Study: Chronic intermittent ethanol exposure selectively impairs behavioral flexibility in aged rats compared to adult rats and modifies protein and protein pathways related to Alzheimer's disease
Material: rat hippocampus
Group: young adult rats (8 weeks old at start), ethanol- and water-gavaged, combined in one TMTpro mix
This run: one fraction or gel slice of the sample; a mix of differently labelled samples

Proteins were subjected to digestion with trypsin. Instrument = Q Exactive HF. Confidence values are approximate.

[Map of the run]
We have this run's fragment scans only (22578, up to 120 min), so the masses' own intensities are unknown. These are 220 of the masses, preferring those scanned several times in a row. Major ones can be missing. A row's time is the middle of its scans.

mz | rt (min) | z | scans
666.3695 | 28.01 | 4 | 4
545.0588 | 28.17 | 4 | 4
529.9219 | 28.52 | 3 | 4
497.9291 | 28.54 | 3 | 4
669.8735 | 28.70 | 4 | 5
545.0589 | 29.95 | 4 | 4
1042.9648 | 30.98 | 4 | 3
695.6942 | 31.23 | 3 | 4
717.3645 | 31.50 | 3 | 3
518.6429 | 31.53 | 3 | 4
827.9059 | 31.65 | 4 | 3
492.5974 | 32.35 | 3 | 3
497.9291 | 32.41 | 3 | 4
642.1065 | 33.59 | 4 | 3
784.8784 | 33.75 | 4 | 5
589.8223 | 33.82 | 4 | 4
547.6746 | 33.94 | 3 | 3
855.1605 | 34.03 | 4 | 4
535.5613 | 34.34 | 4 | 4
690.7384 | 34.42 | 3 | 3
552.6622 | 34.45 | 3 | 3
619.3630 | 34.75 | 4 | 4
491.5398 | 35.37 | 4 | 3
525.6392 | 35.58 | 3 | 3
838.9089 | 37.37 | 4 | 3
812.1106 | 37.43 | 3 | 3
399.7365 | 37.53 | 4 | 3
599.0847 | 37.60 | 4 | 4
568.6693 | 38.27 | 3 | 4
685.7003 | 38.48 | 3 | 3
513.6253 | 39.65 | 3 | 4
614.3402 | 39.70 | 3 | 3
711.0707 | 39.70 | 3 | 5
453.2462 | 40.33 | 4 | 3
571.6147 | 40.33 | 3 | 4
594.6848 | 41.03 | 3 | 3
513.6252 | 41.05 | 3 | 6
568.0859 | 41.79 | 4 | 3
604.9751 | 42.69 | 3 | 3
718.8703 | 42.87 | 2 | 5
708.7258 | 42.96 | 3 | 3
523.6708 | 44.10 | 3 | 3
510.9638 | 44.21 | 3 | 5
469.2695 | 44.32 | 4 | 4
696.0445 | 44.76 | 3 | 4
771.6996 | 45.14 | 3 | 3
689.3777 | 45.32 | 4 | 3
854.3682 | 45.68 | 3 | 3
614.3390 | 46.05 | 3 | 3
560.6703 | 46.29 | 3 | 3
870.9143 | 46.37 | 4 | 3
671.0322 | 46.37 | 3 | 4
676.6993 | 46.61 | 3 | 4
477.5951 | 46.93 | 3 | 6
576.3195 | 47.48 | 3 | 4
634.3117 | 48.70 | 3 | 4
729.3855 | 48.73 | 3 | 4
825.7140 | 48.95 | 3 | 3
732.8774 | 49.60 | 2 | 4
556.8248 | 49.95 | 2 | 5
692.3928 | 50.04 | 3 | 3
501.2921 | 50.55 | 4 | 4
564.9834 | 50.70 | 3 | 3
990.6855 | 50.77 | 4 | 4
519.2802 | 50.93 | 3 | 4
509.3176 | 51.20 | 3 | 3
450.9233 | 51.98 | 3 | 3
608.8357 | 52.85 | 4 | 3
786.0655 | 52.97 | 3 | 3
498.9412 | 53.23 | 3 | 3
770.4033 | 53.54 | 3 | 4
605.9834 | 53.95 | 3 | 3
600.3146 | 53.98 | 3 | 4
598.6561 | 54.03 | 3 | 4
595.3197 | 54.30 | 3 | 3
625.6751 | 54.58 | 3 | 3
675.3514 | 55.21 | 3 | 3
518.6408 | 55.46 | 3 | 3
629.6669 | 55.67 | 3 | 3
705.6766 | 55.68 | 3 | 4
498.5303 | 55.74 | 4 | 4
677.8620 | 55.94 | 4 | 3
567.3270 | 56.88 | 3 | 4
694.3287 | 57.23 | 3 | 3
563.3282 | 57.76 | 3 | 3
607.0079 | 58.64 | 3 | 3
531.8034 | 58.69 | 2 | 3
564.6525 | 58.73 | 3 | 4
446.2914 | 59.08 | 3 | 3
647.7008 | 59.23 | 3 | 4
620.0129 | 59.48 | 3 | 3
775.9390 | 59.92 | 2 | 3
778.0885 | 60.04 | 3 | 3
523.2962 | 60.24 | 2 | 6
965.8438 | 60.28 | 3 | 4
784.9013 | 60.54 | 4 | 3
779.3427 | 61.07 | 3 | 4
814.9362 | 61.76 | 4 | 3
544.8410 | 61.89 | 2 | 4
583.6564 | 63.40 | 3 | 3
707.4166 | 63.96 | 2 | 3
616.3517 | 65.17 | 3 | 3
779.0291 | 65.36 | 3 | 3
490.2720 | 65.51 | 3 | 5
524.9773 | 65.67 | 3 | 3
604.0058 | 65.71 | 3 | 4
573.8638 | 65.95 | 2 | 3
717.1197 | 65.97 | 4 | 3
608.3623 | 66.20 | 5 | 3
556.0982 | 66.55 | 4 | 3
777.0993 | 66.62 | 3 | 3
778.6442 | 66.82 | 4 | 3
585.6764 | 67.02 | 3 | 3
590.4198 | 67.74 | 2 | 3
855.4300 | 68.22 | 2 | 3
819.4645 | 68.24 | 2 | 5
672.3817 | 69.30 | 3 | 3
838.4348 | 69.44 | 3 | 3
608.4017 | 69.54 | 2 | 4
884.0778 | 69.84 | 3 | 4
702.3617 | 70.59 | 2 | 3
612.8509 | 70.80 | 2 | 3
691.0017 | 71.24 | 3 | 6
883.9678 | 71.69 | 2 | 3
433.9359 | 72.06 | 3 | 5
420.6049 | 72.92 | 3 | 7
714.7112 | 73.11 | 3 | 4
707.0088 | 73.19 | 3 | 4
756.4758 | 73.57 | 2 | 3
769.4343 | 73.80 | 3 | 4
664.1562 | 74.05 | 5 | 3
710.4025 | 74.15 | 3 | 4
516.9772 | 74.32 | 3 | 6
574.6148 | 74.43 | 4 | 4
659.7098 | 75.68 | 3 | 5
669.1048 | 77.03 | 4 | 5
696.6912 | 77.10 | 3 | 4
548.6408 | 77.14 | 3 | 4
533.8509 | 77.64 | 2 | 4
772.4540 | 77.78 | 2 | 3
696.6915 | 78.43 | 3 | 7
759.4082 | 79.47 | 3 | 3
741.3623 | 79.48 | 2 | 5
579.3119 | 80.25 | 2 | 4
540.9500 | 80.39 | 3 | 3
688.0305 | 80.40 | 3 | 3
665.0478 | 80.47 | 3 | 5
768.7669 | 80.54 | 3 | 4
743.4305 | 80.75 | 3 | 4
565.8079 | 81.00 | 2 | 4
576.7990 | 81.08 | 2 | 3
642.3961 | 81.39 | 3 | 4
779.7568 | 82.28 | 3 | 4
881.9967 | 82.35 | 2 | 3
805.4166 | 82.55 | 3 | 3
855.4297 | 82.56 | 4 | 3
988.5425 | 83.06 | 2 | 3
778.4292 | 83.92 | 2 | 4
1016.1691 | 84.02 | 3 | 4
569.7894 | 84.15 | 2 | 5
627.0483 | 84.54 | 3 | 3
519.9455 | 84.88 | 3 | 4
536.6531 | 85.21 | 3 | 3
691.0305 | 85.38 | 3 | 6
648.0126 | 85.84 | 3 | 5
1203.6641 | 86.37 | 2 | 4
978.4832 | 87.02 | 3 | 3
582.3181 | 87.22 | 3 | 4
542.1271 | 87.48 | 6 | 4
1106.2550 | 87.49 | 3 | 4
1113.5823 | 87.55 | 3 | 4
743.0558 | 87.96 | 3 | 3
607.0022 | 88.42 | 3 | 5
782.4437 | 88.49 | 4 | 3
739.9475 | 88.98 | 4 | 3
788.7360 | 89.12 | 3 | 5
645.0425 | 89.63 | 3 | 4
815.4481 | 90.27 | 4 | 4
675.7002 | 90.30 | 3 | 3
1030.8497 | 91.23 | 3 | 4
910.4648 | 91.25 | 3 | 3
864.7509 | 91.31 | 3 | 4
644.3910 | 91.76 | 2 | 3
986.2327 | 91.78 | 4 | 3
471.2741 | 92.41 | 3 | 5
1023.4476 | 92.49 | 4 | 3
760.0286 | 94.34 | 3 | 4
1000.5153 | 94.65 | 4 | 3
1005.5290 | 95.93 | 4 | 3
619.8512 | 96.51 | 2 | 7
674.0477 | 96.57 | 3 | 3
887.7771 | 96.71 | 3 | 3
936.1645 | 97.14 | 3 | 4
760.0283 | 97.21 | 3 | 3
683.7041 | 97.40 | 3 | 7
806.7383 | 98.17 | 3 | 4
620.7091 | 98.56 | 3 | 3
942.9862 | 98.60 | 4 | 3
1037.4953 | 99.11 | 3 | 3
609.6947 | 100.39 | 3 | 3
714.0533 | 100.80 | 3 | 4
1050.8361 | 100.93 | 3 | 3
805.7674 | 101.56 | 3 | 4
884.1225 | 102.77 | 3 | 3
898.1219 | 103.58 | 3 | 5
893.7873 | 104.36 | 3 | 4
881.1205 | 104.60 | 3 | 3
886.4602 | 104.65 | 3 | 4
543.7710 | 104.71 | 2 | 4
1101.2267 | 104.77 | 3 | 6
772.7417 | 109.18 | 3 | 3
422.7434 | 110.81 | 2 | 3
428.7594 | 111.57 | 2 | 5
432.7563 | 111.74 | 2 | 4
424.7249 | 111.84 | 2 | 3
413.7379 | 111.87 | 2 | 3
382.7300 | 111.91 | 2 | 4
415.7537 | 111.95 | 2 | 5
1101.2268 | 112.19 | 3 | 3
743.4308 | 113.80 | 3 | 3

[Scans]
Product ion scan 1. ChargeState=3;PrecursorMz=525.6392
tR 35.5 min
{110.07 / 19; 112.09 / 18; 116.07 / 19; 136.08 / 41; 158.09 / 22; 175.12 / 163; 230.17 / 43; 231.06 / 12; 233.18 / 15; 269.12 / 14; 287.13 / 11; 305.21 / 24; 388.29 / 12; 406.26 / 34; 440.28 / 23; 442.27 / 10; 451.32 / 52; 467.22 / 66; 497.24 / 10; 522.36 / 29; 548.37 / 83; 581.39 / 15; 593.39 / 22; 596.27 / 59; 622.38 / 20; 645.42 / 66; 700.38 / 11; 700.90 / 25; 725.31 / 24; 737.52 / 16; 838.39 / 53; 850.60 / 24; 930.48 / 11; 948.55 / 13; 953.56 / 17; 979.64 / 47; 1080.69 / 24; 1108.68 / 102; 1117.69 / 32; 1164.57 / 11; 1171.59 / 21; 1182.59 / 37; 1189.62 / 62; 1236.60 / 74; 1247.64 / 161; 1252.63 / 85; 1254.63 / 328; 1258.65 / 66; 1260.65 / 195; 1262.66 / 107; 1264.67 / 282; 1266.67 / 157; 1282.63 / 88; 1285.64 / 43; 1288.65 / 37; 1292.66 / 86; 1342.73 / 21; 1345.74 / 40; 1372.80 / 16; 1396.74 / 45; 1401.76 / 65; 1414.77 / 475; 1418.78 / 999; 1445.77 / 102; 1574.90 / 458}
Candidate sequences: {"(+304.21)-K(+304.21)LEEYER": 0.90}
Source protein: Ras/Rap GTPase-activating protein SynGAP (Syngap1, Q9QUH6)
Peak assignments:
112.09 immonium R-NH3
136.08 immonium Y
158.09 y1-NH3
175.12 y1
287.13 y2-NH3
305.21 cleaved tag
467.22 y3
596.27 y4
700.90 b6^2
725.31 y5
737.52 b1
838.39 y6
850.60 b2
979.64 b3
1080.69 a4
1108.68 b4
1574.90 prec

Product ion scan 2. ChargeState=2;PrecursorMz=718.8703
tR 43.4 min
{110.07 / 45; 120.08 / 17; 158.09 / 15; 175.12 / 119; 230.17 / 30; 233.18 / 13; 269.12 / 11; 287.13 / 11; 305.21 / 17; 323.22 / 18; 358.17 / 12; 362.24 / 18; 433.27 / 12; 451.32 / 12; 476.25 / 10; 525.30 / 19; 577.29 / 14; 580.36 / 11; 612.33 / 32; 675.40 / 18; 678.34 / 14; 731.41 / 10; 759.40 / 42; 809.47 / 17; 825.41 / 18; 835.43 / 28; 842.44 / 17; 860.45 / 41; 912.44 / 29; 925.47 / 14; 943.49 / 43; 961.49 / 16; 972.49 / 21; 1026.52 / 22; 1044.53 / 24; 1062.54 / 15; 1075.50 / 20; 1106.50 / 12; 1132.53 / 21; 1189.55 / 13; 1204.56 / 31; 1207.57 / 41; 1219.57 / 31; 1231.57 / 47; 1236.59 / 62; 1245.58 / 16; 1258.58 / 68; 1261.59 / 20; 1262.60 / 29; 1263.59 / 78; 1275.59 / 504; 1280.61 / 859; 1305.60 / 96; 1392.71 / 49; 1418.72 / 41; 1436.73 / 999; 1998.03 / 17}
Candidate sequences: {"(+304.21)-GYSFTTTAER": 0.90}
Source protein: Actin, cytoplasmic 2 (Actg1, P63259) (or a close relative)
Peak assignments:
120.08 immonium F
158.09 y1-NH3
175.12 y1
287.13 y2-NH3
305.21 cleaved tag
358.17 y3-NH3
362.24 b1
476.25 y4
525.30 b2
577.29 y5
612.33 b3
678.34 y6
731.41 a4
759.40 b4
825.41 y7
842.44 b5-H2O
860.45 b5
912.44 y8
943.49 b6-H2O
961.49 b6
1044.53 b7-H2O
1062.54 b7
1075.50 y9
1436.73 prec

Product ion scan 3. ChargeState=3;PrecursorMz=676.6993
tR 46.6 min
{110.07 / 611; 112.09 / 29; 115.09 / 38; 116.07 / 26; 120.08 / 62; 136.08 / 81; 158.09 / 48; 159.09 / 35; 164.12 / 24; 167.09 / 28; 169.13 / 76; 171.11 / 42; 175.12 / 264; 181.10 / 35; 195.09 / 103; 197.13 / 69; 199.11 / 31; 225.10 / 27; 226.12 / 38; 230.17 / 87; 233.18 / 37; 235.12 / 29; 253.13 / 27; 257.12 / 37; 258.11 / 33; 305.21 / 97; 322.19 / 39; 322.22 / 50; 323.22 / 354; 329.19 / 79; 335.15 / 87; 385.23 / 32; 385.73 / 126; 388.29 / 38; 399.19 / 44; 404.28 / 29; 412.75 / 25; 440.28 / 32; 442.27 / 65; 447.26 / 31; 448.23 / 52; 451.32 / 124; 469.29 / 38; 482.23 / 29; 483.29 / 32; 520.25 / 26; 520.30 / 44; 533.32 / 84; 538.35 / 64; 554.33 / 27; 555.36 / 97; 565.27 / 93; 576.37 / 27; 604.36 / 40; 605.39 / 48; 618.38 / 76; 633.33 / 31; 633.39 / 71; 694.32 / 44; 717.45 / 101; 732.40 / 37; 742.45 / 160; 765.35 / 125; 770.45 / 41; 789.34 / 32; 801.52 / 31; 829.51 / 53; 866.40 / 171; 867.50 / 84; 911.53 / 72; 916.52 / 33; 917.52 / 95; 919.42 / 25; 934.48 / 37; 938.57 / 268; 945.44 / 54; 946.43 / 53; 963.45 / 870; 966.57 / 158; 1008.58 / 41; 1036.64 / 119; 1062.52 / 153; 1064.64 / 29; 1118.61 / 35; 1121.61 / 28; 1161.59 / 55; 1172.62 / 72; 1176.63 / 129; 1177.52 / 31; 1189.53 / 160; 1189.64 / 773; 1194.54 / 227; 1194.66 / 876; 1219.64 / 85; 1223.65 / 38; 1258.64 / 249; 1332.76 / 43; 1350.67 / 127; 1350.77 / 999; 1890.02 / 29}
Candidate sequences: {"(+304.21)-HGGTIPVVPTAEFQDR": 0.99}
Source protein: Glutamate dehydrogenase 1, mitochondrial (Glud1, P10860)
Peak assignments:
110.07 immonium H
112.09 immonium R-NH3
120.08 immonium F
158.09 y1-NH3
175.12 y1
305.21 cleaved tag
329.19 b4^2
385.73 b5^2
399.19 int PTAE
442.27 b1
482.23 y8^2
533.32 b8^2
565.27 y4
694.32 y5
742.45 a5
765.35 y6
770.45 b5
866.40 y7
867.50 b6
938.57 a7
945.44 y8-H2O
946.43 y8-NH3
963.45 y8
966.57 b7
1062.52 y9
1161.59 y10
1258.64 y11

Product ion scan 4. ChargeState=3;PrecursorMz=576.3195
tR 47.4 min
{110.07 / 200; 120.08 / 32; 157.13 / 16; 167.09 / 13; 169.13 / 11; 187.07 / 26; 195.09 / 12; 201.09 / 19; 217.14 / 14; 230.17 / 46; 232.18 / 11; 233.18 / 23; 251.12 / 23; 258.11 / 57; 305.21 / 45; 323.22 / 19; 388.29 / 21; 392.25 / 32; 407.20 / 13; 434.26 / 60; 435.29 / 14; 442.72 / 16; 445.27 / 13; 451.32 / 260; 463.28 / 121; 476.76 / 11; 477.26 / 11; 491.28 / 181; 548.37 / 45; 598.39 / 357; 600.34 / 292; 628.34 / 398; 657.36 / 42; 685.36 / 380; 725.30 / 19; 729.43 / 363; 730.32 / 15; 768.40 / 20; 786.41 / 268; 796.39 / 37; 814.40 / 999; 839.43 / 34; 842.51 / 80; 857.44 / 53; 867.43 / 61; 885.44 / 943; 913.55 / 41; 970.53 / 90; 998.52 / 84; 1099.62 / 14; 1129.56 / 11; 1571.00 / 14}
Candidate sequences: {"(+304.21)-EGHGEAIMFK(+304.21)": 0.99}
Source protein: Protein-arginine deiminase type-2 (Padi2, P20717)
Peak assignments:
110.07 immonium H
120.08 immonium F
167.09 int GH-CO
187.07 int GE
195.09 int GH
201.09 int EA
258.11 int GEA
305.21 cleaved tag
434.26 b1
451.32 y1
463.28 a2
491.28 b2
598.39 y2
600.34 a3
628.34 b3
657.36 a4
685.36 b4
729.43 y3
786.41 a5
796.39 b5-H2O
814.40 b5
842.51 y4
857.44 a6
867.43 b6-H2O
885.44 b6
913.55 y5
970.53 a7
998.52 b7
1099.62 y7
1129.56 b8

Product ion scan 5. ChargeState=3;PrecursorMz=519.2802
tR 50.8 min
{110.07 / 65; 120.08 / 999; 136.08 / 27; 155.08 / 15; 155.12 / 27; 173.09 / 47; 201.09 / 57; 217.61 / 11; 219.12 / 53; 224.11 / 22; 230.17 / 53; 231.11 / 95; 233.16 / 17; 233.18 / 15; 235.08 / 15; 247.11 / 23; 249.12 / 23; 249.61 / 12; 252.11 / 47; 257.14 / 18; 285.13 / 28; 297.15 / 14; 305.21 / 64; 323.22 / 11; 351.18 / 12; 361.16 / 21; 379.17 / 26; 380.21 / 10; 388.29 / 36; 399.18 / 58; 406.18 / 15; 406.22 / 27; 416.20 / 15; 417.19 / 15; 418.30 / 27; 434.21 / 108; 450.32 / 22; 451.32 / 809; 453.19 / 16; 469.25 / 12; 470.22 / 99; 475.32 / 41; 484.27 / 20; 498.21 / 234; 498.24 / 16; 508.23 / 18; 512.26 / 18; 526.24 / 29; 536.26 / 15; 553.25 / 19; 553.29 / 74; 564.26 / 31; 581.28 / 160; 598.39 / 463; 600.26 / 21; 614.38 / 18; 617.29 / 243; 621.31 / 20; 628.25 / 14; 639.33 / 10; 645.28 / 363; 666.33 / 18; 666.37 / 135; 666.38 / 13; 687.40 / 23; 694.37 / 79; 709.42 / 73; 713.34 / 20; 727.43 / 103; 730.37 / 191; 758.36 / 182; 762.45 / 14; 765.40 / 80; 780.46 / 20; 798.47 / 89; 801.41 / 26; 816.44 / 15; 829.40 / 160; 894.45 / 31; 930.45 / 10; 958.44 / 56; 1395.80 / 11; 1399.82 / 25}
Candidate sequences: {"M(+15.99)VNHFIAEFK(+304.21)": 0.98}
Source protein: Heat shock cognate 71 kDa protein (Hspa8, P63018)
Peak assignments:
110.07 immonium H
120.08 immonium F
173.09 int AE-CO
201.09 int AE
219.12 a2
224.11 int NH-CO
247.11 b2
249.61 b4^2
252.11 int NH
257.14 int HF-CO
285.13 int HF
297.15 b3-CH4SO
305.21 cleaved tag
351.18 int VNH
361.16 b3
399.18 int NHF
434.21 b4-CH4SO
451.32 y1
470.22 a4
498.21 b4
498.24 int VNHF
512.26 int NHFI
581.28 b5-CH4SO
598.39 y2
617.29 a5
628.25 b5-NH3
645.28 b5
694.37 b6-CH4SO
709.42 y3-H2O
727.43 y3
730.37 a6
758.36 b6
765.40 b7-CH4SO
780.46 y4-H2O
798.47 y4
801.41 a7
829.40 b7
894.45 b8-CH4SO
930.45 a8
958.44 b8

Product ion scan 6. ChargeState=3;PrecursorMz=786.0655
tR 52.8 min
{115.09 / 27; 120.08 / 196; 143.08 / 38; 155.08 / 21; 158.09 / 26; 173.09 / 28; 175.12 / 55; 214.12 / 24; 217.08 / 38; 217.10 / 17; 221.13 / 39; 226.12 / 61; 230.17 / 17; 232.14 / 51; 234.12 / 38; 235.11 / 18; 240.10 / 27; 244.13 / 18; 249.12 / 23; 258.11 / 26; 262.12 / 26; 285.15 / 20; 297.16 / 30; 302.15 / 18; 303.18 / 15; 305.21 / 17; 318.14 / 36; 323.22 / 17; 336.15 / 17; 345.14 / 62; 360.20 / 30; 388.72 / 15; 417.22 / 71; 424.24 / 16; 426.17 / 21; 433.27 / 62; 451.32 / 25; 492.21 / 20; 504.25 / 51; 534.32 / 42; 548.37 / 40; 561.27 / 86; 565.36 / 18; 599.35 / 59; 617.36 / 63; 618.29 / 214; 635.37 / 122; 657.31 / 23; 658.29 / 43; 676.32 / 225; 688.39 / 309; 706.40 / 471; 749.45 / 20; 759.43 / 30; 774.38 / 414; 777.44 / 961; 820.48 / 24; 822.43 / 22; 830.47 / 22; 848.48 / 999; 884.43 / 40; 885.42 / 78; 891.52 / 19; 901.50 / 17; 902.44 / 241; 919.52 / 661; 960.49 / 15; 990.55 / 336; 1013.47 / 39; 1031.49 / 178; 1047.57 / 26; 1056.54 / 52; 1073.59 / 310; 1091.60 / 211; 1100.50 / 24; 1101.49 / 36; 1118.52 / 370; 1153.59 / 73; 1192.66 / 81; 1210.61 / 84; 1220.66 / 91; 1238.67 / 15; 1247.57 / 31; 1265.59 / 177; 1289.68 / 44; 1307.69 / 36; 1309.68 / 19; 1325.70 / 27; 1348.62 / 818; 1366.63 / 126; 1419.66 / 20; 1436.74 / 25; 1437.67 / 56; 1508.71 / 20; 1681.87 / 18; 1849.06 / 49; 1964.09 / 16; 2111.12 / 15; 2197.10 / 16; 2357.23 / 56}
Candidate sequences: {"(+304.21)-QTTAAAAATFSEQVGGGSGGAGR": 0.99}
Source protein: Synapsin-1 (Syn1, P09951)
Peak assignments:
115.09 int AA-CO
120.08 immonium F
143.08 int AA
155.08 int TA-H2O
158.09 y1-NH3
173.09 int TA
175.12 y1
214.12 int AAA
217.08 int SE
217.10 int FS-H2O
221.13 int TF-CO
226.12 int TAA-H2O
232.14 y2
235.11 int FS
240.10 int EQ-H2O
244.13 int TAA
249.12 int TF
258.11 int EQ
303.18 y3
305.21 cleaved tag
318.14 int TFS-H2O
336.15 int TFS
345.14 int SEQ
360.20 y4
417.22 y5
433.27 b1
492.21 int FSEQ
504.25 y6
534.32 b2
561.27 y7
617.36 b3-H2O
618.29 y8
635.37 b3
657.31 y9-H2O
658.29 y9-NH3
688.39 b4-H2O
706.40 b4
749.45 a5
759.43 b5-H2O
774.38 y10
777.44 b5
820.48 a6
830.47 b6-H2O
848.48 b6
884.43 y11-H2O
885.42 y11-NH3
891.52 a7
901.50 b7-H2O
902.44 y11
919.52 b7
990.55 b8
1013.47 y12-H2O
1031.49 y12
1073.59 b9-H2O
1091.60 b9
1100.50 y13-H2O
1101.49 y13-NH3
1118.52 y13
1220.66 b10-H2O
1238.67 b10
1247.57 y14-H2O
1265.59 y14
1307.69 b11-H2O
1325.70 b11
1348.62 y15-H2O
1366.63 y15
1419.66 y16-H2O
1436.74 b12-H2O
1437.67 y16
1508.71 y17
1681.87 b14

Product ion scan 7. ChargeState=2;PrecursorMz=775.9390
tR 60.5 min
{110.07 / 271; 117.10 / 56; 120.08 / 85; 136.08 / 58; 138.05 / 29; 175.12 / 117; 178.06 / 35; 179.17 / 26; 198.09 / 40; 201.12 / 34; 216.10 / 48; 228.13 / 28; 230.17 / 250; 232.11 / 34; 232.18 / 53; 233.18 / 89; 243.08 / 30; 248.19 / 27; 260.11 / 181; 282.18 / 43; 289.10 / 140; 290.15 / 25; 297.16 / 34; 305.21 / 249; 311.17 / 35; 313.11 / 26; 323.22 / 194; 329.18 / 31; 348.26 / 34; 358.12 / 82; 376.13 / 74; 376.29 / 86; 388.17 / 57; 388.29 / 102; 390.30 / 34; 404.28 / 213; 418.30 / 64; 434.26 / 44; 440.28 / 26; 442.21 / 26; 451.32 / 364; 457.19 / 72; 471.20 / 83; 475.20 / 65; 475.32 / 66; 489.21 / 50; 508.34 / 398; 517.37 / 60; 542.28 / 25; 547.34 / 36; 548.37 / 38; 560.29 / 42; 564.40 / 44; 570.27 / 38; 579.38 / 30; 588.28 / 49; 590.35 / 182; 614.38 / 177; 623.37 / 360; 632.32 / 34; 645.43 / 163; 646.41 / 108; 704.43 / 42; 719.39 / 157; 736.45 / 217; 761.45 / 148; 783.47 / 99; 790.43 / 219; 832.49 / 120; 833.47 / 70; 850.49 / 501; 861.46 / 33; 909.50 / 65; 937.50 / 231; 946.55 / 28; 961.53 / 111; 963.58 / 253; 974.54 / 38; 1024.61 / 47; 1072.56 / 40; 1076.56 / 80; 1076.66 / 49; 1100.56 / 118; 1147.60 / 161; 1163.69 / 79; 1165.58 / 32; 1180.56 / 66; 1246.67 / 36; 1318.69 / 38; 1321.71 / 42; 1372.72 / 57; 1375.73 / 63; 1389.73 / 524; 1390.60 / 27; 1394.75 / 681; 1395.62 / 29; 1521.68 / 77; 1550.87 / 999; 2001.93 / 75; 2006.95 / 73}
Candidate sequences: {"(+304.21)-VADEAFYK(+304.21)": 0.99}
Source protein: Clathrin light chain A (Clta, P08081)
Peak assignments:
120.08 immonium F
136.08 immonium Y
305.21 cleaved tag
376.29 a1
404.28 b1
451.32 y1
475.32 b2
590.35 b3
614.38 y2
719.39 b4
761.45 y3
790.43 b5
832.49 y4
909.50 a6
937.50 b6
961.53 y5
1072.56 a7
1076.56 y6
1100.56 b7
1147.60 y7
1550.87 prec

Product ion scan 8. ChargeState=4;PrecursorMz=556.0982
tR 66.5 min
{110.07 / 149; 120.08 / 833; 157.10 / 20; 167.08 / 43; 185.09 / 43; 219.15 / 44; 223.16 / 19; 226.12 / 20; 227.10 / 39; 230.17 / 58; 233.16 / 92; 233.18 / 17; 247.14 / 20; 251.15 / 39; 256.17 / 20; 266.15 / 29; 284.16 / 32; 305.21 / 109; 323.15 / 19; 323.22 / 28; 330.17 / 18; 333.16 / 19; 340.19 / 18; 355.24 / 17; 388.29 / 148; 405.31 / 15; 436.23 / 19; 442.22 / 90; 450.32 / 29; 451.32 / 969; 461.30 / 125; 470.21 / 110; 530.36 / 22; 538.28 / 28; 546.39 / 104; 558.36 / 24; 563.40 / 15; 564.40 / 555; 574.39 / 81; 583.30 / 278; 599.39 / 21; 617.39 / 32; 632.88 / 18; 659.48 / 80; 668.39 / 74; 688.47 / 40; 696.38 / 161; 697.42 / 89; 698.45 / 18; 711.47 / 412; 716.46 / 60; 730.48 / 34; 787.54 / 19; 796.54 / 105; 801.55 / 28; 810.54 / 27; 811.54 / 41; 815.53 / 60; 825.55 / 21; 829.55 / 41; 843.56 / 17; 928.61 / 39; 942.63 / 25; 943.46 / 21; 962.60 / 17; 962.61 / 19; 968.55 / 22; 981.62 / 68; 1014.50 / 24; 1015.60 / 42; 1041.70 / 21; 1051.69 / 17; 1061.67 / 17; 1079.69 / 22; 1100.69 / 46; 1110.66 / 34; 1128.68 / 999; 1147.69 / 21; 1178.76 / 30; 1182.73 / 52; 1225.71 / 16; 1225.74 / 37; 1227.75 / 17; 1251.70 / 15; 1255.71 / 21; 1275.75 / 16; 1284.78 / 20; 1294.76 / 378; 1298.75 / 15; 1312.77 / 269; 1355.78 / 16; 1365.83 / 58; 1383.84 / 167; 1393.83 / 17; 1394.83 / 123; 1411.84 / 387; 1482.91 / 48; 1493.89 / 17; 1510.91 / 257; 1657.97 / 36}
Candidate sequences: {"FGQHLIK(+304.21)PSVVFLK(+304.21)": 0.99}
Source protein: Bis(5'-adenosyl)-triphosphatase (Fhit, Q9JIX3)
Peak assignments:
110.07 immonium H
120.08 immonium F
157.10 int PS-CO
167.08 int PS-H2O
185.09 int PS
219.15 int VF-CO
223.16 int HL-CO
247.14 int VF
251.15 int HL
266.15 int PSV-H2O
284.16 int PSV
305.21 cleaved tag
323.15 int GQH
333.16 b3
436.23 int GQHL
442.22 a4
451.32 y1
470.21 b4
530.36 int K(+304.21)P
546.39 y2-H2O
564.40 y2
583.30 b5
599.39 int K(+304.21)PS-H2O
617.39 int K(+304.21)PS
659.48 int LIK(+304.21)
668.39 a6
696.38 b6
711.47 y3
716.46 int K(+304.21)PSV
730.48 int IK(+304.21)PS
796.54 int HLIK(+304.21)
810.54 y4
811.54 y9-NH3^2
1100.69 a7
1128.68 b7
1225.74 b8
1284.78 a9
1294.76 b9-H2O
1312.77 b9
1383.84 a10
1393.83 b10-H2O
1411.84 b10
1482.91 a11
1493.89 b11-NH3
1510.91 b11
1657.97 b12

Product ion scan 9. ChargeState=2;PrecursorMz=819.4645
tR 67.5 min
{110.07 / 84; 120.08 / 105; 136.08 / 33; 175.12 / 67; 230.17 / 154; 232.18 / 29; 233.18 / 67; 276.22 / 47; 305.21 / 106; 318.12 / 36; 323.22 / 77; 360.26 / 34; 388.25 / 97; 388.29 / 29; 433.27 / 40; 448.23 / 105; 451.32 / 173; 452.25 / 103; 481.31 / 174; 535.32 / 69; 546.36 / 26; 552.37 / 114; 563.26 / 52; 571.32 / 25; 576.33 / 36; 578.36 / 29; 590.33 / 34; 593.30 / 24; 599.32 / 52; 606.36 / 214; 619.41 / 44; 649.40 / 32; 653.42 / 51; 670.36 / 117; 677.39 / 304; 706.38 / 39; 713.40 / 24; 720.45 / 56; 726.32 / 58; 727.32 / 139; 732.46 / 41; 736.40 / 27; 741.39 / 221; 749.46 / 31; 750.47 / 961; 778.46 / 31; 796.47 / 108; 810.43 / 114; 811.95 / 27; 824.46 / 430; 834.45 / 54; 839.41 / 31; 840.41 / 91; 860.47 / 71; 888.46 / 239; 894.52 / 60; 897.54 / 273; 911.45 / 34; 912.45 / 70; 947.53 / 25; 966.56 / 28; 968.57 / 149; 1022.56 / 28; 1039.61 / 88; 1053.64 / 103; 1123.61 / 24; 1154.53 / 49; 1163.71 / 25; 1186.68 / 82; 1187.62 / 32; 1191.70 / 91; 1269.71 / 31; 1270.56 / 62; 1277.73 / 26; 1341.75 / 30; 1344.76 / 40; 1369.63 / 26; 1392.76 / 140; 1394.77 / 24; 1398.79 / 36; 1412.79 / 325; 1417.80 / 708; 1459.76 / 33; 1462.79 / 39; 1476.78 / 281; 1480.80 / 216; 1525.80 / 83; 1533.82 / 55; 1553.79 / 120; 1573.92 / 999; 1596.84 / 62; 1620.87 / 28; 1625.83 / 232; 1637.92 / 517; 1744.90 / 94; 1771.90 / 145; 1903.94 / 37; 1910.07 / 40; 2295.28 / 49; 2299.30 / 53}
Candidate sequences: {"(+304.21)-M(+15.99)FAAFPTTK(+304.21)": 0.99}
Source protein: Hemoglobin subunit alpha-1/2 (Hba1, P01946) (or a close relative)
Peak assignments:
120.08 immonium F
305.21 cleaved tag
451.32 y1
452.25 b1
535.32 b2-CH4SO
552.37 y2
571.32 a2
599.32 b2
606.36 b3-CH4SO
653.42 y3
670.36 b3
677.39 b4-CH4SO
713.40 a4
732.46 y4-H2O
741.39 b4
750.47 y4
824.46 b5-CH4SO
860.47 a5
888.46 b5
897.54 y5
968.57 y6
1022.56 b7-CH4SO
1039.61 y7
1123.61 b8-CH4SO
1186.68 y8
1187.62 b8
1637.92 prec

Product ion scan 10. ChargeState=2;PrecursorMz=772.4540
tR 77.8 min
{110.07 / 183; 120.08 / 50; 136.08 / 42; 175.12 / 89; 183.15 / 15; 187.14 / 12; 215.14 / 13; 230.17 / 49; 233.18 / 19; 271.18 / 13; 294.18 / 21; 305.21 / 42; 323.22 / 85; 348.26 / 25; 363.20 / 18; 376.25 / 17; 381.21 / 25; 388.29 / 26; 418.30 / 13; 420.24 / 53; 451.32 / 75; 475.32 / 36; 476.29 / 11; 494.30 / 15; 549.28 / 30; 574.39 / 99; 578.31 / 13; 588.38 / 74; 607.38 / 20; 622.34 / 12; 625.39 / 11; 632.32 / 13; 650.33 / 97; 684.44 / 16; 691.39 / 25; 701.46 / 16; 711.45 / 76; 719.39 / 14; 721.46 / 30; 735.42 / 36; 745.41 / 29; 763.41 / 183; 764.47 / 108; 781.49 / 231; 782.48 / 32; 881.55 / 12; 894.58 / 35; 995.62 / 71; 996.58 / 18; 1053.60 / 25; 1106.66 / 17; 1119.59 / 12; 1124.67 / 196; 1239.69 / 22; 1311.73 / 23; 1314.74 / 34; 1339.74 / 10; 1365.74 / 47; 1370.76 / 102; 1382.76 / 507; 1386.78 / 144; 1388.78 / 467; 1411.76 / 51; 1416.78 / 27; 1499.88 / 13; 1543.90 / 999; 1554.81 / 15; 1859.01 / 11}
Candidate sequences: {"(+304.21)-DETIPPVSLLR": 0.99}
Source protein: Acyl-coenzyme A thioesterase 2, mitochondrial (Acot2, O55171)
Peak assignments:
175.12 y1
271.18 y2-NH3
294.18 int PPV
305.21 cleaved tag
381.21 int PPVS
420.24 b1
494.30 int PPVSL
549.28 b2
607.38 int PPVSLL
622.34 a3
632.32 b3-H2O
650.33 b3
684.44 y6
735.42 a4
745.41 b4-H2O
763.41 b4
764.47 y7-NH3
781.49 y7
894.58 y8
995.62 y9
1106.66 y10-H2O
1124.67 y10
1543.90 prec

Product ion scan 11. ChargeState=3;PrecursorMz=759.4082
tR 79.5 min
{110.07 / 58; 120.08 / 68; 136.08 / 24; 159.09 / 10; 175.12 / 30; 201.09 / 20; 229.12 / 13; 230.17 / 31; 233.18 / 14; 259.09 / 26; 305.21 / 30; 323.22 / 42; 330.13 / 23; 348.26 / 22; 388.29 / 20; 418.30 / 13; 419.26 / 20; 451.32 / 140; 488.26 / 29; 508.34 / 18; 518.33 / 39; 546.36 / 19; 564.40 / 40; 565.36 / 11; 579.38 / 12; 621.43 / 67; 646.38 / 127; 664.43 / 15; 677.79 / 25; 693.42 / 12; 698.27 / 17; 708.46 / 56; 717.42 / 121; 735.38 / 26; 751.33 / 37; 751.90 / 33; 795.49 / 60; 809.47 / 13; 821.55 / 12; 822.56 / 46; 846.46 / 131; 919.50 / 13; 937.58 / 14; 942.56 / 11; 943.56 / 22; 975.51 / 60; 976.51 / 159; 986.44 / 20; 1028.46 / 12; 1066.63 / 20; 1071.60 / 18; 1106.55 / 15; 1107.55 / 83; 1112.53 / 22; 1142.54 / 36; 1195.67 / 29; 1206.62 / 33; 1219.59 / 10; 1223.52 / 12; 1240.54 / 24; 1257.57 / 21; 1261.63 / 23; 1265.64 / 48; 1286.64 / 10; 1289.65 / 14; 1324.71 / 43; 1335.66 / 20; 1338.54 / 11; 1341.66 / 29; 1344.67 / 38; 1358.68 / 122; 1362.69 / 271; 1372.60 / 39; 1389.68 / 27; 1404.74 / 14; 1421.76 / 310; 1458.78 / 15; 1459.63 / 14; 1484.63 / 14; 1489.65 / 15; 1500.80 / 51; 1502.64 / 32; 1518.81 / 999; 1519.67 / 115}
Candidate sequences: {"(+304.21)-NVQAEEMVEFSSGLK(+304.21)": 0.99}
Source protein: ATP synthase F(1) complex subunit alpha, mitochondrial (Atp5f1a, P15999)
Peak assignments:
120.08 immonium F
305.21 cleaved tag
330.13 int AEE
419.26 b1
451.32 y1
518.33 b2
564.40 y2
621.43 y3
646.38 b3
708.46 y4
717.42 b4
795.49 y5
846.46 b5
942.56 y6
975.51 b6
1071.60 y7
1106.55 b7

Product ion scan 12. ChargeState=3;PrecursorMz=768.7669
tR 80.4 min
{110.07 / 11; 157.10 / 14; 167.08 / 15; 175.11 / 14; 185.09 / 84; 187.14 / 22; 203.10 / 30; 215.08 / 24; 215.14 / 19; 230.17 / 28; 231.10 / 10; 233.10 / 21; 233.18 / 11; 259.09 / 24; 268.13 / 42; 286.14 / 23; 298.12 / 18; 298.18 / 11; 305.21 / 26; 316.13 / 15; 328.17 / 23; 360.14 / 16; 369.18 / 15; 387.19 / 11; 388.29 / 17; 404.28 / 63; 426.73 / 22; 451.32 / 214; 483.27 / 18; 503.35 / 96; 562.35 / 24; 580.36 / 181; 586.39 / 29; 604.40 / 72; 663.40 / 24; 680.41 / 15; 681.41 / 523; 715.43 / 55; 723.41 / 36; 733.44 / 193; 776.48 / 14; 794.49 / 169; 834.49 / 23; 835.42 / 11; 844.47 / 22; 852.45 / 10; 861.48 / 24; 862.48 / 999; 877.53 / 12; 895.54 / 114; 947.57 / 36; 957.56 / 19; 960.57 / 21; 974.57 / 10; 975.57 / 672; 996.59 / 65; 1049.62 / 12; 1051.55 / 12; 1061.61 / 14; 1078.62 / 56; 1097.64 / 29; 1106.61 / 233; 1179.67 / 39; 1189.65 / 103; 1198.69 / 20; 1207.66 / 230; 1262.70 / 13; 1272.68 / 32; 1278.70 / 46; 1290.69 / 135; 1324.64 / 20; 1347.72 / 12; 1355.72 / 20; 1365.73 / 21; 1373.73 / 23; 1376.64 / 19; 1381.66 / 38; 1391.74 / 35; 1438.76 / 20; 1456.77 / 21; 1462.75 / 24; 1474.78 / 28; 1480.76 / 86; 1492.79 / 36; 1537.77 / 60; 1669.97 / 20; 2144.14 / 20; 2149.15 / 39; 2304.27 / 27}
Candidate sequences: {"(+304.21)-VVTEEIMTTTTITEK(+304.21)": 0.99}
Source protein: Ankyrin-3 (Ank3, O70511)
Peak assignments:
175.11 int TT-CO
185.09 int TT-H2O
187.14 int TI-CO
203.10 int TT
215.08 int MT-H2O
215.14 int TI
231.10 int TE
233.10 int MT
259.09 int EE
305.21 cleaved tag
360.14 int TEE
404.28 b1
451.32 y1
503.35 b2
562.35 y2-H2O
580.36 y2
586.39 b3-H2O
604.40 b3
663.40 y3-H2O
681.41 y3
715.43 b4-H2O
733.44 b4
776.48 y4-H2O
794.49 y4
834.49 a5
844.47 b5-H2O
862.48 b5
877.53 y5-H2O
895.54 y5
947.57 a6
957.56 b6-H2O
975.57 b6
996.59 y6
1078.62 a7
1097.64 y7
1106.61 b7
1189.65 b8-H2O
1198.69 y8
1207.66 b8
1290.69 b9-H2O
1391.74 b10-H2O
1492.79 b11-H2O

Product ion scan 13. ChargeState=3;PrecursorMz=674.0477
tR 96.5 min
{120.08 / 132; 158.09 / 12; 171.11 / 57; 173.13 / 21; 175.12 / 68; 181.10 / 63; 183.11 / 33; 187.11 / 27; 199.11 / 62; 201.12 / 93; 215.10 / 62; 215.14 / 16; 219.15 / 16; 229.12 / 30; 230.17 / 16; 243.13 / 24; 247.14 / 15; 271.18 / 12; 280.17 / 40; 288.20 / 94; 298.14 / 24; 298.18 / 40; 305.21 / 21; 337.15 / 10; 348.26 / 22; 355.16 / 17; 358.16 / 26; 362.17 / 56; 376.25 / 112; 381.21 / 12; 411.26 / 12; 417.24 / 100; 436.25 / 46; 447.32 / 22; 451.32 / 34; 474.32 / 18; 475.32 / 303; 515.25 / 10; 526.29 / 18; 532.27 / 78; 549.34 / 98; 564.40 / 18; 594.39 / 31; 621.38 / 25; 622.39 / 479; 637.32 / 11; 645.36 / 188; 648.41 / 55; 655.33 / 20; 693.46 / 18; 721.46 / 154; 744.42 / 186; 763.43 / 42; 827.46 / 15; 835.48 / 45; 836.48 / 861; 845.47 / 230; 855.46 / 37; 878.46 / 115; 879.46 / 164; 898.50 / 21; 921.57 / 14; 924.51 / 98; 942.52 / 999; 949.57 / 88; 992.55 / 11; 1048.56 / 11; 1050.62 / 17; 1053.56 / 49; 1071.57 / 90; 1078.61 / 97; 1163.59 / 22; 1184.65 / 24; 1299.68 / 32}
Candidate sequences: {"(+304.21)-AVFVDLEPTVIDEIR": 0.99}
Source protein: Tubulin alpha-4A chain (Tuba4a, Q5XIF6)
Peak assignments:
120.08 immonium F
158.09 y1-NH3
171.11 int PT-CO
173.13 int TV-CO
175.12 y1
181.10 int PT-H2O
183.11 int TV-H2O
187.11 int VD-CO
199.11 int PT
201.12 int TV
215.10 int VD
215.14 int LE-CO
219.15 int VF-CO
229.12 int DL
243.13 int LE
247.14 int VF
271.18 y2-NH3
280.17 int PTV-H2O
288.20 y2
298.18 int PTV
305.21 cleaved tag
348.26 a1
358.16 int DLE
362.17 int FVD
376.25 b1
411.26 int PTVI
417.24 y3
447.32 a2
475.32 b2
515.25 y4-NH3
526.29 int PTVID
532.27 y4
594.39 a3
622.39 b3
645.36 y5
655.33 int PTVIDE
693.46 a4
721.46 b4
744.42 y6
827.46 y7-H2O
836.48 b5
845.47 y7
921.57 a6
924.51 y8-H2O
942.52 y8
949.57 b6
1050.62 a7
1053.56 y9-H2O
1071.57 y9
1078.61 b7
1184.65 y10
1299.68 y11

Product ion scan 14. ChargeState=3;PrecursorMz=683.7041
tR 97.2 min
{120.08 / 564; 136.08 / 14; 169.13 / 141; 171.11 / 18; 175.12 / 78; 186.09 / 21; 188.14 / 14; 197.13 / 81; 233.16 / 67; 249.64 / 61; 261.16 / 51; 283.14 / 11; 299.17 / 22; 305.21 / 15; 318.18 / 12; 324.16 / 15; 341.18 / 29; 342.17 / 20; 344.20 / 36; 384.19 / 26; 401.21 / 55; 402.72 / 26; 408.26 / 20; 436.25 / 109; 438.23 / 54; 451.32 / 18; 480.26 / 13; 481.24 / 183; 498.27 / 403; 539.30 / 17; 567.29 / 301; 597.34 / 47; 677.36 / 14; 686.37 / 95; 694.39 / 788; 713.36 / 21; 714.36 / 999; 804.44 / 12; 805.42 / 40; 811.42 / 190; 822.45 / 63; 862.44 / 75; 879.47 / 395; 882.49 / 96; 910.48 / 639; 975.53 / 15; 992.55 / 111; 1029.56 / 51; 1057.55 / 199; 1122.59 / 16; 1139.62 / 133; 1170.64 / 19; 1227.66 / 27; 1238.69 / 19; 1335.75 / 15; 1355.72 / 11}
Candidate sequences: {"(+304.21)-MMFPVFLGQPVPPER": 0.99}
Source protein: glutathione transferase (Gstt3, A0A8I6GKZ0)
Peak assignments:
120.08 immonium F
169.13 int PV-CO
171.11 int LG
175.12 y1
186.09 int GQ
197.13 int PV
233.16 int FL-CO
249.64 y4^2
261.16 int FL
283.14 int GQP
299.17 y5^2
305.21 cleaved tag
318.18 int FLG
324.16 int PPE
344.20 int FPV
384.19 y3-NH3
401.21 y3
402.72 y7-H2O^2
408.26 a1
436.25 b1
480.26 y4-H2O
481.24 y4-NH3
498.27 y4
539.30 a2
567.29 b2
597.34 y5
677.36 y6-NH3
686.37 a3
694.39 y6
714.36 b3
804.44 y7-H2O
805.42 y7-NH3
811.42 b4
822.45 y7
862.44 y8-NH3
879.47 y8
882.49 a5
910.48 b5
975.53 y9-NH3
992.55 y9
1029.56 a6
1057.55 b6
1122.59 y10-NH3
1139.62 y10
1170.64 b7
1227.66 b8
1238.69 y11
1335.75 y12
1355.72 b9

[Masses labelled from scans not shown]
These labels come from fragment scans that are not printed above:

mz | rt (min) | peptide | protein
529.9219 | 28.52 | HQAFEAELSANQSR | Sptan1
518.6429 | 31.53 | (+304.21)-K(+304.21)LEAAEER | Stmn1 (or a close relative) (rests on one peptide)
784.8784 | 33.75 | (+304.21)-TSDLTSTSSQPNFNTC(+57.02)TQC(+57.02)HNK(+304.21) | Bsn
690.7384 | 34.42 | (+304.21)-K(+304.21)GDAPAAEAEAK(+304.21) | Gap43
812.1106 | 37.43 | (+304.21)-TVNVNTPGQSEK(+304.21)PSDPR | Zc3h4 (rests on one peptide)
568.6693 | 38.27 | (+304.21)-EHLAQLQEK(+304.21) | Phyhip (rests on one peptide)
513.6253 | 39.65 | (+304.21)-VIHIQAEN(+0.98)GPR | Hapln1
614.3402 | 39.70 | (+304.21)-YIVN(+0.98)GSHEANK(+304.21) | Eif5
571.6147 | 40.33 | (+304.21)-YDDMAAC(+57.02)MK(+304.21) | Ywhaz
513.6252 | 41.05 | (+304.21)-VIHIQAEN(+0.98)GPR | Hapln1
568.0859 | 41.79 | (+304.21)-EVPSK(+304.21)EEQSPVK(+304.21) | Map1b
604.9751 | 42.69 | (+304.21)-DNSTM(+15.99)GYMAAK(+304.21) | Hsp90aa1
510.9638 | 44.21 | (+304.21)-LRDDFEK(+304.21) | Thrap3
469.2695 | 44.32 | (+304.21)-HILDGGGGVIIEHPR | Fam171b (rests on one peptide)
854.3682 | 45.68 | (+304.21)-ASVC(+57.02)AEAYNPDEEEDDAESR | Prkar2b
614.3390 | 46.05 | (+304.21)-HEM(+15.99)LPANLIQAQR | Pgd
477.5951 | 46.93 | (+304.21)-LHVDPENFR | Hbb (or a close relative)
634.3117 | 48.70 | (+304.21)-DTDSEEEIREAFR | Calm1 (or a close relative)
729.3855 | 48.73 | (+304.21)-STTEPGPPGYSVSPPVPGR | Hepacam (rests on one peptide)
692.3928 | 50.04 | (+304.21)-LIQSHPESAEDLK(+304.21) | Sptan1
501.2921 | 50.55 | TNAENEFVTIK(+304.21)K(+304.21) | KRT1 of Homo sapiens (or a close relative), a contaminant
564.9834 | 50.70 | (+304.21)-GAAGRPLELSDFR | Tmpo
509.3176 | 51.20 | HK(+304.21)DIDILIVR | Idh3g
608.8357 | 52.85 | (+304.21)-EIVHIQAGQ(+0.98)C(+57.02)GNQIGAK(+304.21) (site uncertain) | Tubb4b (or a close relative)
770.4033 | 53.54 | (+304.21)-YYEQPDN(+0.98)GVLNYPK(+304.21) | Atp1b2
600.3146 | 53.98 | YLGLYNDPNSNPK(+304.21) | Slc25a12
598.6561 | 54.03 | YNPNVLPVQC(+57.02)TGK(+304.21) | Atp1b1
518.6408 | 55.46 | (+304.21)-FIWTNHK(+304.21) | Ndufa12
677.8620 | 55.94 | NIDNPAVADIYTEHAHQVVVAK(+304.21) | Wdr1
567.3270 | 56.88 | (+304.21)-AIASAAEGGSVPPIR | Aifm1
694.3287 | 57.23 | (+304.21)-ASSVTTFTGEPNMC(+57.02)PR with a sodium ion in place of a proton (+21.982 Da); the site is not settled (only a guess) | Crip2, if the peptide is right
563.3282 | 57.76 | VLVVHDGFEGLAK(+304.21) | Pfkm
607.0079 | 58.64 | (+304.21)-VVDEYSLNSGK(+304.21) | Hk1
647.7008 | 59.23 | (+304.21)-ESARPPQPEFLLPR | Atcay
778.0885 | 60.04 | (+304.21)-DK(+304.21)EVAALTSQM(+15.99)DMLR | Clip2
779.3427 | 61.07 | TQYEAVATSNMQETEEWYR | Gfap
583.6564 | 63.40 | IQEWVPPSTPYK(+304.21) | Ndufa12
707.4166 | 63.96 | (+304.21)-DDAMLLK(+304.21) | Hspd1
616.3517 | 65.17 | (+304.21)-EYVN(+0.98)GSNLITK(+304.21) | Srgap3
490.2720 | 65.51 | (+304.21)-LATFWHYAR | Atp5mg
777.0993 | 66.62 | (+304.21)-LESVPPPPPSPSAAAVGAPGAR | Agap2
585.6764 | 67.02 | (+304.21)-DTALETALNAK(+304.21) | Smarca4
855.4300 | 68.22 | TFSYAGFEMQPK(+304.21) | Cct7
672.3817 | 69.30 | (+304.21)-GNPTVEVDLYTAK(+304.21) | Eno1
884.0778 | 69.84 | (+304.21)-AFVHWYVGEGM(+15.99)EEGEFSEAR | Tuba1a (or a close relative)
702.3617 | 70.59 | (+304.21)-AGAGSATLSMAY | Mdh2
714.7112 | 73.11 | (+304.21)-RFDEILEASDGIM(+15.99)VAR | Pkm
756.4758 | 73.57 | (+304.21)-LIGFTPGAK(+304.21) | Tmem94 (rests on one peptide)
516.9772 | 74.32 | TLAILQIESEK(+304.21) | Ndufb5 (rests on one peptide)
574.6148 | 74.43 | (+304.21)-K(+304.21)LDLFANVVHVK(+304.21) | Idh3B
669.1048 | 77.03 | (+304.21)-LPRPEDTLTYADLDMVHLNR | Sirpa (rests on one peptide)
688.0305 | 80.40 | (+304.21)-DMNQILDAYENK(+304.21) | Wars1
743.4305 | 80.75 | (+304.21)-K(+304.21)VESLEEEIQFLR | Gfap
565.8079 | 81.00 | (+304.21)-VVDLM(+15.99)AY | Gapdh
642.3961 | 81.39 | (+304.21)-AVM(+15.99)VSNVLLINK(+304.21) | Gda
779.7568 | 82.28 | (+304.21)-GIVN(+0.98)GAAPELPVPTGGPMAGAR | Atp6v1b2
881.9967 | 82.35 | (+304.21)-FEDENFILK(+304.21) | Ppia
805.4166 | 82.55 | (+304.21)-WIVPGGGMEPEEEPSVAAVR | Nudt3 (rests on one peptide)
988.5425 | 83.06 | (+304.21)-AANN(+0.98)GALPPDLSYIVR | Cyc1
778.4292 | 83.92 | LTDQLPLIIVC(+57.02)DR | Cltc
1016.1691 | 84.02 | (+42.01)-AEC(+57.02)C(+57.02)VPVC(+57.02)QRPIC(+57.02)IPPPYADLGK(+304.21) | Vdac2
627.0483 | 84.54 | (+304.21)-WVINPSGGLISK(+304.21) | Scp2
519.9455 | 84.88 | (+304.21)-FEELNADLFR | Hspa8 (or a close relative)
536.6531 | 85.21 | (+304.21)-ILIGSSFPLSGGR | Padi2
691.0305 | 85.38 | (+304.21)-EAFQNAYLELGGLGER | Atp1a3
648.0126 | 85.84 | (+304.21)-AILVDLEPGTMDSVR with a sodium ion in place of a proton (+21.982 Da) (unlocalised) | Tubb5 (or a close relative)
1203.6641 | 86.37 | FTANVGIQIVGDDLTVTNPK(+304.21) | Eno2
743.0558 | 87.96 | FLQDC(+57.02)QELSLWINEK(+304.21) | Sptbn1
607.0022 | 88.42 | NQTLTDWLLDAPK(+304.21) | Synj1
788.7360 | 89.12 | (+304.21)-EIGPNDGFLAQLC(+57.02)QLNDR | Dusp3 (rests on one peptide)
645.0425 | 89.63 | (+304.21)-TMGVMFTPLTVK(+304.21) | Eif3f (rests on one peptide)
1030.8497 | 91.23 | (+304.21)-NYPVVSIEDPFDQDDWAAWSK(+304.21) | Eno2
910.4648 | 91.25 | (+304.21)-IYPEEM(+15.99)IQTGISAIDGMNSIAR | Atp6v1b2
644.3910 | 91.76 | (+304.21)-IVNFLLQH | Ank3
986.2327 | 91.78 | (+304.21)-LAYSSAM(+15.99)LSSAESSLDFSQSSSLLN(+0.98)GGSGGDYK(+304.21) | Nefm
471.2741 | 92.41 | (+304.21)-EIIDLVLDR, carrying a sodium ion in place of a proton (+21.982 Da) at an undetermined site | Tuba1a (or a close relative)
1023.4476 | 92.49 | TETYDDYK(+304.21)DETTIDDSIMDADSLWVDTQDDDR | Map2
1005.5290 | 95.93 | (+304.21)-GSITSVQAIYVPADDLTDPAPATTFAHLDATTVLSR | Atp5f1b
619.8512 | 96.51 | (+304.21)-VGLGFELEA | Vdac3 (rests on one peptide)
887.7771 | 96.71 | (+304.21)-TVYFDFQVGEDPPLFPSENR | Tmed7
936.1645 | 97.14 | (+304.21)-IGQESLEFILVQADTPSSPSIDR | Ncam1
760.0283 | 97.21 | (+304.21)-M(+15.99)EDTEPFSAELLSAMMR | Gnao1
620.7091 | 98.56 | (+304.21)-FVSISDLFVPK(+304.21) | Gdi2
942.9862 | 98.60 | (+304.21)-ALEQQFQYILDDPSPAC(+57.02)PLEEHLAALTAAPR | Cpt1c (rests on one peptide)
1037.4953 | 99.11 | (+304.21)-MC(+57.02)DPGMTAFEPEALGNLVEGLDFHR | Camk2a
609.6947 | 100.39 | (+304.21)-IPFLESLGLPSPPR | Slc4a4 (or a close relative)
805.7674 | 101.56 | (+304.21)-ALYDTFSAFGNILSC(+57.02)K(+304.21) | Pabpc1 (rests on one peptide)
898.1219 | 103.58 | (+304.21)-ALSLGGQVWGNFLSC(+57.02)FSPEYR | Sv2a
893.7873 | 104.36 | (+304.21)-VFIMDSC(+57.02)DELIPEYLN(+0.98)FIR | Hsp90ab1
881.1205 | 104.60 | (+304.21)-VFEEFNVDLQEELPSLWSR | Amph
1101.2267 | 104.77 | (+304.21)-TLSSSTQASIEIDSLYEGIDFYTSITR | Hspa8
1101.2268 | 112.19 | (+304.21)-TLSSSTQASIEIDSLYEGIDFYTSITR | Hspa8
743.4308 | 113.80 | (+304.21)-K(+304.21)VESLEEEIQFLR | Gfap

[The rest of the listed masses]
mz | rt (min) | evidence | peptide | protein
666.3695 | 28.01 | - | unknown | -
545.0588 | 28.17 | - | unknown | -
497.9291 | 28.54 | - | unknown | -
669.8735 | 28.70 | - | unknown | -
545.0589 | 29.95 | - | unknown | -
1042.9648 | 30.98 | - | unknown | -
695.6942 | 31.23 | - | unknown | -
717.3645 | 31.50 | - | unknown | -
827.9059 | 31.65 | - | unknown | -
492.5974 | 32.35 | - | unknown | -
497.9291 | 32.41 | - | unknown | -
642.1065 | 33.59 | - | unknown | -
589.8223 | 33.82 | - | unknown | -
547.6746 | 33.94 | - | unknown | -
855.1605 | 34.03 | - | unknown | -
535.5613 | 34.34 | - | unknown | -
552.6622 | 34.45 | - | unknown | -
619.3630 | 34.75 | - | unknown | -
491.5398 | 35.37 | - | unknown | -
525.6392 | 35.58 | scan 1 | (+304.21)-K(+304.21)LEEYER | Syngap1
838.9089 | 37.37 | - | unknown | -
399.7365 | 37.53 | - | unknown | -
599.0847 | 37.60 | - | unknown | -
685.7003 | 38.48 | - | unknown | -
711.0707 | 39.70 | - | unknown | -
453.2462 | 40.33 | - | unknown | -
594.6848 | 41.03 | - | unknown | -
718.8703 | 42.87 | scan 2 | (+304.21)-GYSFTTTAER | Actg1 (or a close relative)
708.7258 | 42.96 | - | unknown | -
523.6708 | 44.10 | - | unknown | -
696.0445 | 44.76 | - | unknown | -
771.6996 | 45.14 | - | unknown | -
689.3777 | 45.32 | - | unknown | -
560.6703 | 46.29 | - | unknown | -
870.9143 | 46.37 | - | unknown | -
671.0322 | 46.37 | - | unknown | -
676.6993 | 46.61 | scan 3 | (+304.21)-HGGTIPVVPTAEFQDR | Glud1
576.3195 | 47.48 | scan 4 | (+304.21)-EGHGEAIMFK(+304.21) | Padi2
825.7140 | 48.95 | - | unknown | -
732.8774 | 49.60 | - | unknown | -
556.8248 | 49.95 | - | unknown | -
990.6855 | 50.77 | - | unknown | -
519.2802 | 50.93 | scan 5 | M(+15.99)VNHFIAEFK(+304.21) | Hspa8
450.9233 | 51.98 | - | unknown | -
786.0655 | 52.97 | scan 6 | (+304.21)-QTTAAAAATFSEQVGGGSGGAGR | Syn1
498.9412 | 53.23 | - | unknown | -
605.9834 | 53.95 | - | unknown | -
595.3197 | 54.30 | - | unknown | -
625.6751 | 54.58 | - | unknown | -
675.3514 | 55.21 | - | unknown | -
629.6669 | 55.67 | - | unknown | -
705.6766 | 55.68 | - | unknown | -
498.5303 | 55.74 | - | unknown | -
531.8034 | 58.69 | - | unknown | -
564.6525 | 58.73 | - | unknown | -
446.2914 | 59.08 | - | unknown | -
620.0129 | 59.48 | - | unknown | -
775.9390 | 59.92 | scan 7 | (+304.21)-VADEAFYK(+304.21) | Clta
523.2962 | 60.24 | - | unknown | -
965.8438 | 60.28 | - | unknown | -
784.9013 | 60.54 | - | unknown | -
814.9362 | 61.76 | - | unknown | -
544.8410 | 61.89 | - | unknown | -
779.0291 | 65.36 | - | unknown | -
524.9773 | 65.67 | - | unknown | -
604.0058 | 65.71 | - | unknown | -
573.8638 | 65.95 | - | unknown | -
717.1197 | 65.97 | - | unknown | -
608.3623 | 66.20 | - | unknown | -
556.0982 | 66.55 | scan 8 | FGQHLIK(+304.21)PSVVFLK(+304.21) | Fhit
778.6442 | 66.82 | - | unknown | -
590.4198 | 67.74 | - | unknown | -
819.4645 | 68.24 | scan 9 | (+304.21)-M(+15.99)FAAFPTTK(+304.21) | Hba1 (or a close relative)
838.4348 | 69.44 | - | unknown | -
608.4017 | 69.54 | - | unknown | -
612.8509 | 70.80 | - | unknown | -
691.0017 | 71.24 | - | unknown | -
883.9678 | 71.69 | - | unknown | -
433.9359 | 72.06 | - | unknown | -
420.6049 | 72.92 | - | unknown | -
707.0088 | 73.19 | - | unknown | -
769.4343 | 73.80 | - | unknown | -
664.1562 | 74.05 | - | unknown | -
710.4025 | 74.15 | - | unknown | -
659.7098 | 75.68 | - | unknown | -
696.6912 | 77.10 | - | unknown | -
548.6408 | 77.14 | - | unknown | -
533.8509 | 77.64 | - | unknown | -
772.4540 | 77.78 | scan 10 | (+304.21)-DETIPPVSLLR | Acot2
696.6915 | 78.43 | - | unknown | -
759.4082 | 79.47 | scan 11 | (+304.21)-NVQAEEMVEFSSGLK(+304.21) | Atp5f1a
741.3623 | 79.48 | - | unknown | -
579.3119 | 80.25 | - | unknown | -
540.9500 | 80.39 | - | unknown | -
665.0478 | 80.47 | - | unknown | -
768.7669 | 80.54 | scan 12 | (+304.21)-VVTEEIMTTTTITEK(+304.21) | Ank3
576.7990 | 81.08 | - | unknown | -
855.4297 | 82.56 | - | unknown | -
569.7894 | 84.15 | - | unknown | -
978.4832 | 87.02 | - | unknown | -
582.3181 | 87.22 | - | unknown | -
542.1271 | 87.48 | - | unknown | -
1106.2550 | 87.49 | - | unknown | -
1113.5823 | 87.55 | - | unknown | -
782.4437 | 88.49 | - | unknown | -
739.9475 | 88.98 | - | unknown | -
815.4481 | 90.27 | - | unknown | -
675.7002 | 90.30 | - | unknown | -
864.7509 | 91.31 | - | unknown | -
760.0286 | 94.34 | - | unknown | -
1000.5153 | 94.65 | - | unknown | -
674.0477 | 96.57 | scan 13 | (+304.21)-AVFVDLEPTVIDEIR | Tuba4a
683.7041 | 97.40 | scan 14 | (+304.21)-MMFPVFLGQPVPPER | Gstt3
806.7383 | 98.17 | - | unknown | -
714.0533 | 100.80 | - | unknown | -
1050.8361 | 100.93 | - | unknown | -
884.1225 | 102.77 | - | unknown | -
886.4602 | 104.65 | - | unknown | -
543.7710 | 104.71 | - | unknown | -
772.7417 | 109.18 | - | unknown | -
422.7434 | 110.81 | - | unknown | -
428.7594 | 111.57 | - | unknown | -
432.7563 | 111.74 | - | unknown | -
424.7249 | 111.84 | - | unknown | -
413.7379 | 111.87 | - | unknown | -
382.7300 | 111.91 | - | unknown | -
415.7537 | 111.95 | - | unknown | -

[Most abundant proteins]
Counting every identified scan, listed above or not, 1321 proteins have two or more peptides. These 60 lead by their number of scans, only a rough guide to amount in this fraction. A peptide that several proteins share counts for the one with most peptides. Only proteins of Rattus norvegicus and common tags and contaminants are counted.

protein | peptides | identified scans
Tubulin alpha-1A chain (Tuba1a, P68370) (or a close relative) | 23 | 99
Actin, cytoplasmic 2 (Actg1, P63259) (or a close relative) | 12 | 65
Gamma-enolase (Eno2, P07323) | 10 | 63
Heat shock cognate 71 kDa protein (Hspa8, P63018) | 24 | 59
Glyceraldehyde-3-phosphate dehydrogenase (Gapdh, P04797) | 11 | 53
Spectrin alpha chain, non-erythrocytic 1 (Sptan1, P16086) | 38 | 51
Dihydropyrimidinase-related protein 2 (Dpysl2, P47942) | 10 | 51
Pyruvate kinase PKM (Pkm, P11980) | 20 | 50
Sodium/potassium-transporting ATPase subunit alpha-3 (Atp1a3, P06687) | 20 | 48
Spectrin beta chain (Sptbn1, A6JQC5) | 24 | 46
V-type proton ATPase subunit B, brain isoform (Atp6v1b2, P62815) | 8 | 46
Tubulin beta-4B chain (Tubb4b, Q6P9T8) | 26 | 44
ATP synthase F(1) complex catalytic subunit beta, mitochondrial (Atp5f1b, P10719) | 13 | 42
Clathrin heavy chain 1 (Cltc, P11442) | 25 | 39
Alpha-enolase (Eno1, P04764) | 7 | 38
Guanine nucleotide-binding protein G(o) subunit alpha (Gnao1, P59215) | 10 | 33
Dynamin-1 (Dnm1, P21575) | 14 | 32
Phosphoglycerate mutase 1 (Pgam1, P25113) | 7 | 32
Cytoplasmic dynein 1 heavy chain 1 (Dync1h1, P38650) | 26 | 31
Microtubule-associated protein 2 (Map2, P15146) | 20 | 31
Calcium/calmodulin-dependent protein kinase type II subunit alpha (Camk2a, P11275) | 11 | 31
Glial fibrillary acidic protein (Gfap, P47819) | 7 | 31
Tubulin beta-5 chain (Tubb5, P69897) | 4 | 31
Syntaxin-binding protein 1 (Stxbp1, P61765) | 17 | 30
14-3-3 protein epsilon (Ywhae, P62260) | 12 | 30
ATP synthase F(1) complex subunit alpha, mitochondrial (Atp5f1a, P15999) | 12 | 30
Synaptophysin (Syp, P07825) | 4 | 30
14-3-3 protein zeta/delta (Ywhaz, P63102) | 10 | 28
Glutamate dehydrogenase 1, mitochondrial (Glud1, P10860) | 9 | 28
Ankyrin 2 (Ank2, A0A0G2KAS9) | 20 | 27
Microtubule-associated protein 1A (Map1a, P34926) | 19 | 27
Plectin (Plec, P30427) | 18 | 27
Protein bassoon (Bsn, O88778) | 16 | 25
Heat shock protein HSP 90-alpha (Hsp90aa1, P82995) | 11 | 23
Microtubule-actin cross-linking factor 1 (Macf1, D3ZHV2) | 18 | 22
Spectrin beta chain, non-erythrocytic 2 (Sptbn2, Q9QWN8) | 17 | 22
Microtubule-associated protein 1B (Map1b, P15205) | 14 | 22
AP-2 complex subunit beta (Ap2b1, P62944) | 13 | 22
Hemoglobin subunit alpha-1/2 (Hba1, P01946) | 5 | 22
Ras-related protein Rab-1A (Rab1A, Q6NYB7) | 3 | 22
Neurofilament medium polypeptide (Nefm, P12839) | 12 | 20
Copine-6 (Cpne6, A6KH05) | 10 | 20
Band 4.1-like protein 1 (Epb41l1, Q9WTP0) | 7 | 20
V-type proton ATPase catalytic subunit A (Atp6v1a, A0A1W2Q641) | 13 | 19
Excitatory amino acid transporter 2 (Slc1a2, P31596) | 9 | 19
Protein phosphatase 3 catalytic subunit alpha (Ppp3ca, P63329) | 10 | 18
Myelin proteolipid protein (Plp1, P60203) | 7 | 18
14-3-3 protein beta/alpha (Ywhab, P35213) | 5 | 18
Protein piccolo (Pclo, Q9JKS6) | 13 | 17
Myosin-10 (Myh10, Q9JLT0) | 12 | 17
Ras/Rap GTPase-activating protein SynGAP (Syngap1, Q9QUH6) | 12 | 17
Rab GDP dissociation inhibitor beta (Gdi2, P50399) | 9 | 17
Heat shock 70 kDa protein 4 (Hspa4, O88600) | 9 | 17
Vesicle-fusing ATPase (Nsf, Q9QUL6) | 12 | 16
Dmx-like 2 (Dmxl2, F1M3W5) | 12 | 16
Hemoglobin subunit beta-1 (Hbb, P02091) | 9 | 16
Neural cell adhesion molecule 1 (Ncam1, P13596) | 7 | 16
60 kDa heat shock protein, mitochondrial (Hspd1, P63039) | 6 | 16
Guanine deaminase (Gda, Q9WTT6) | 4 | 16
Ryanodine receptor 2 (Ryr2, B0LPN4) | 14 | 15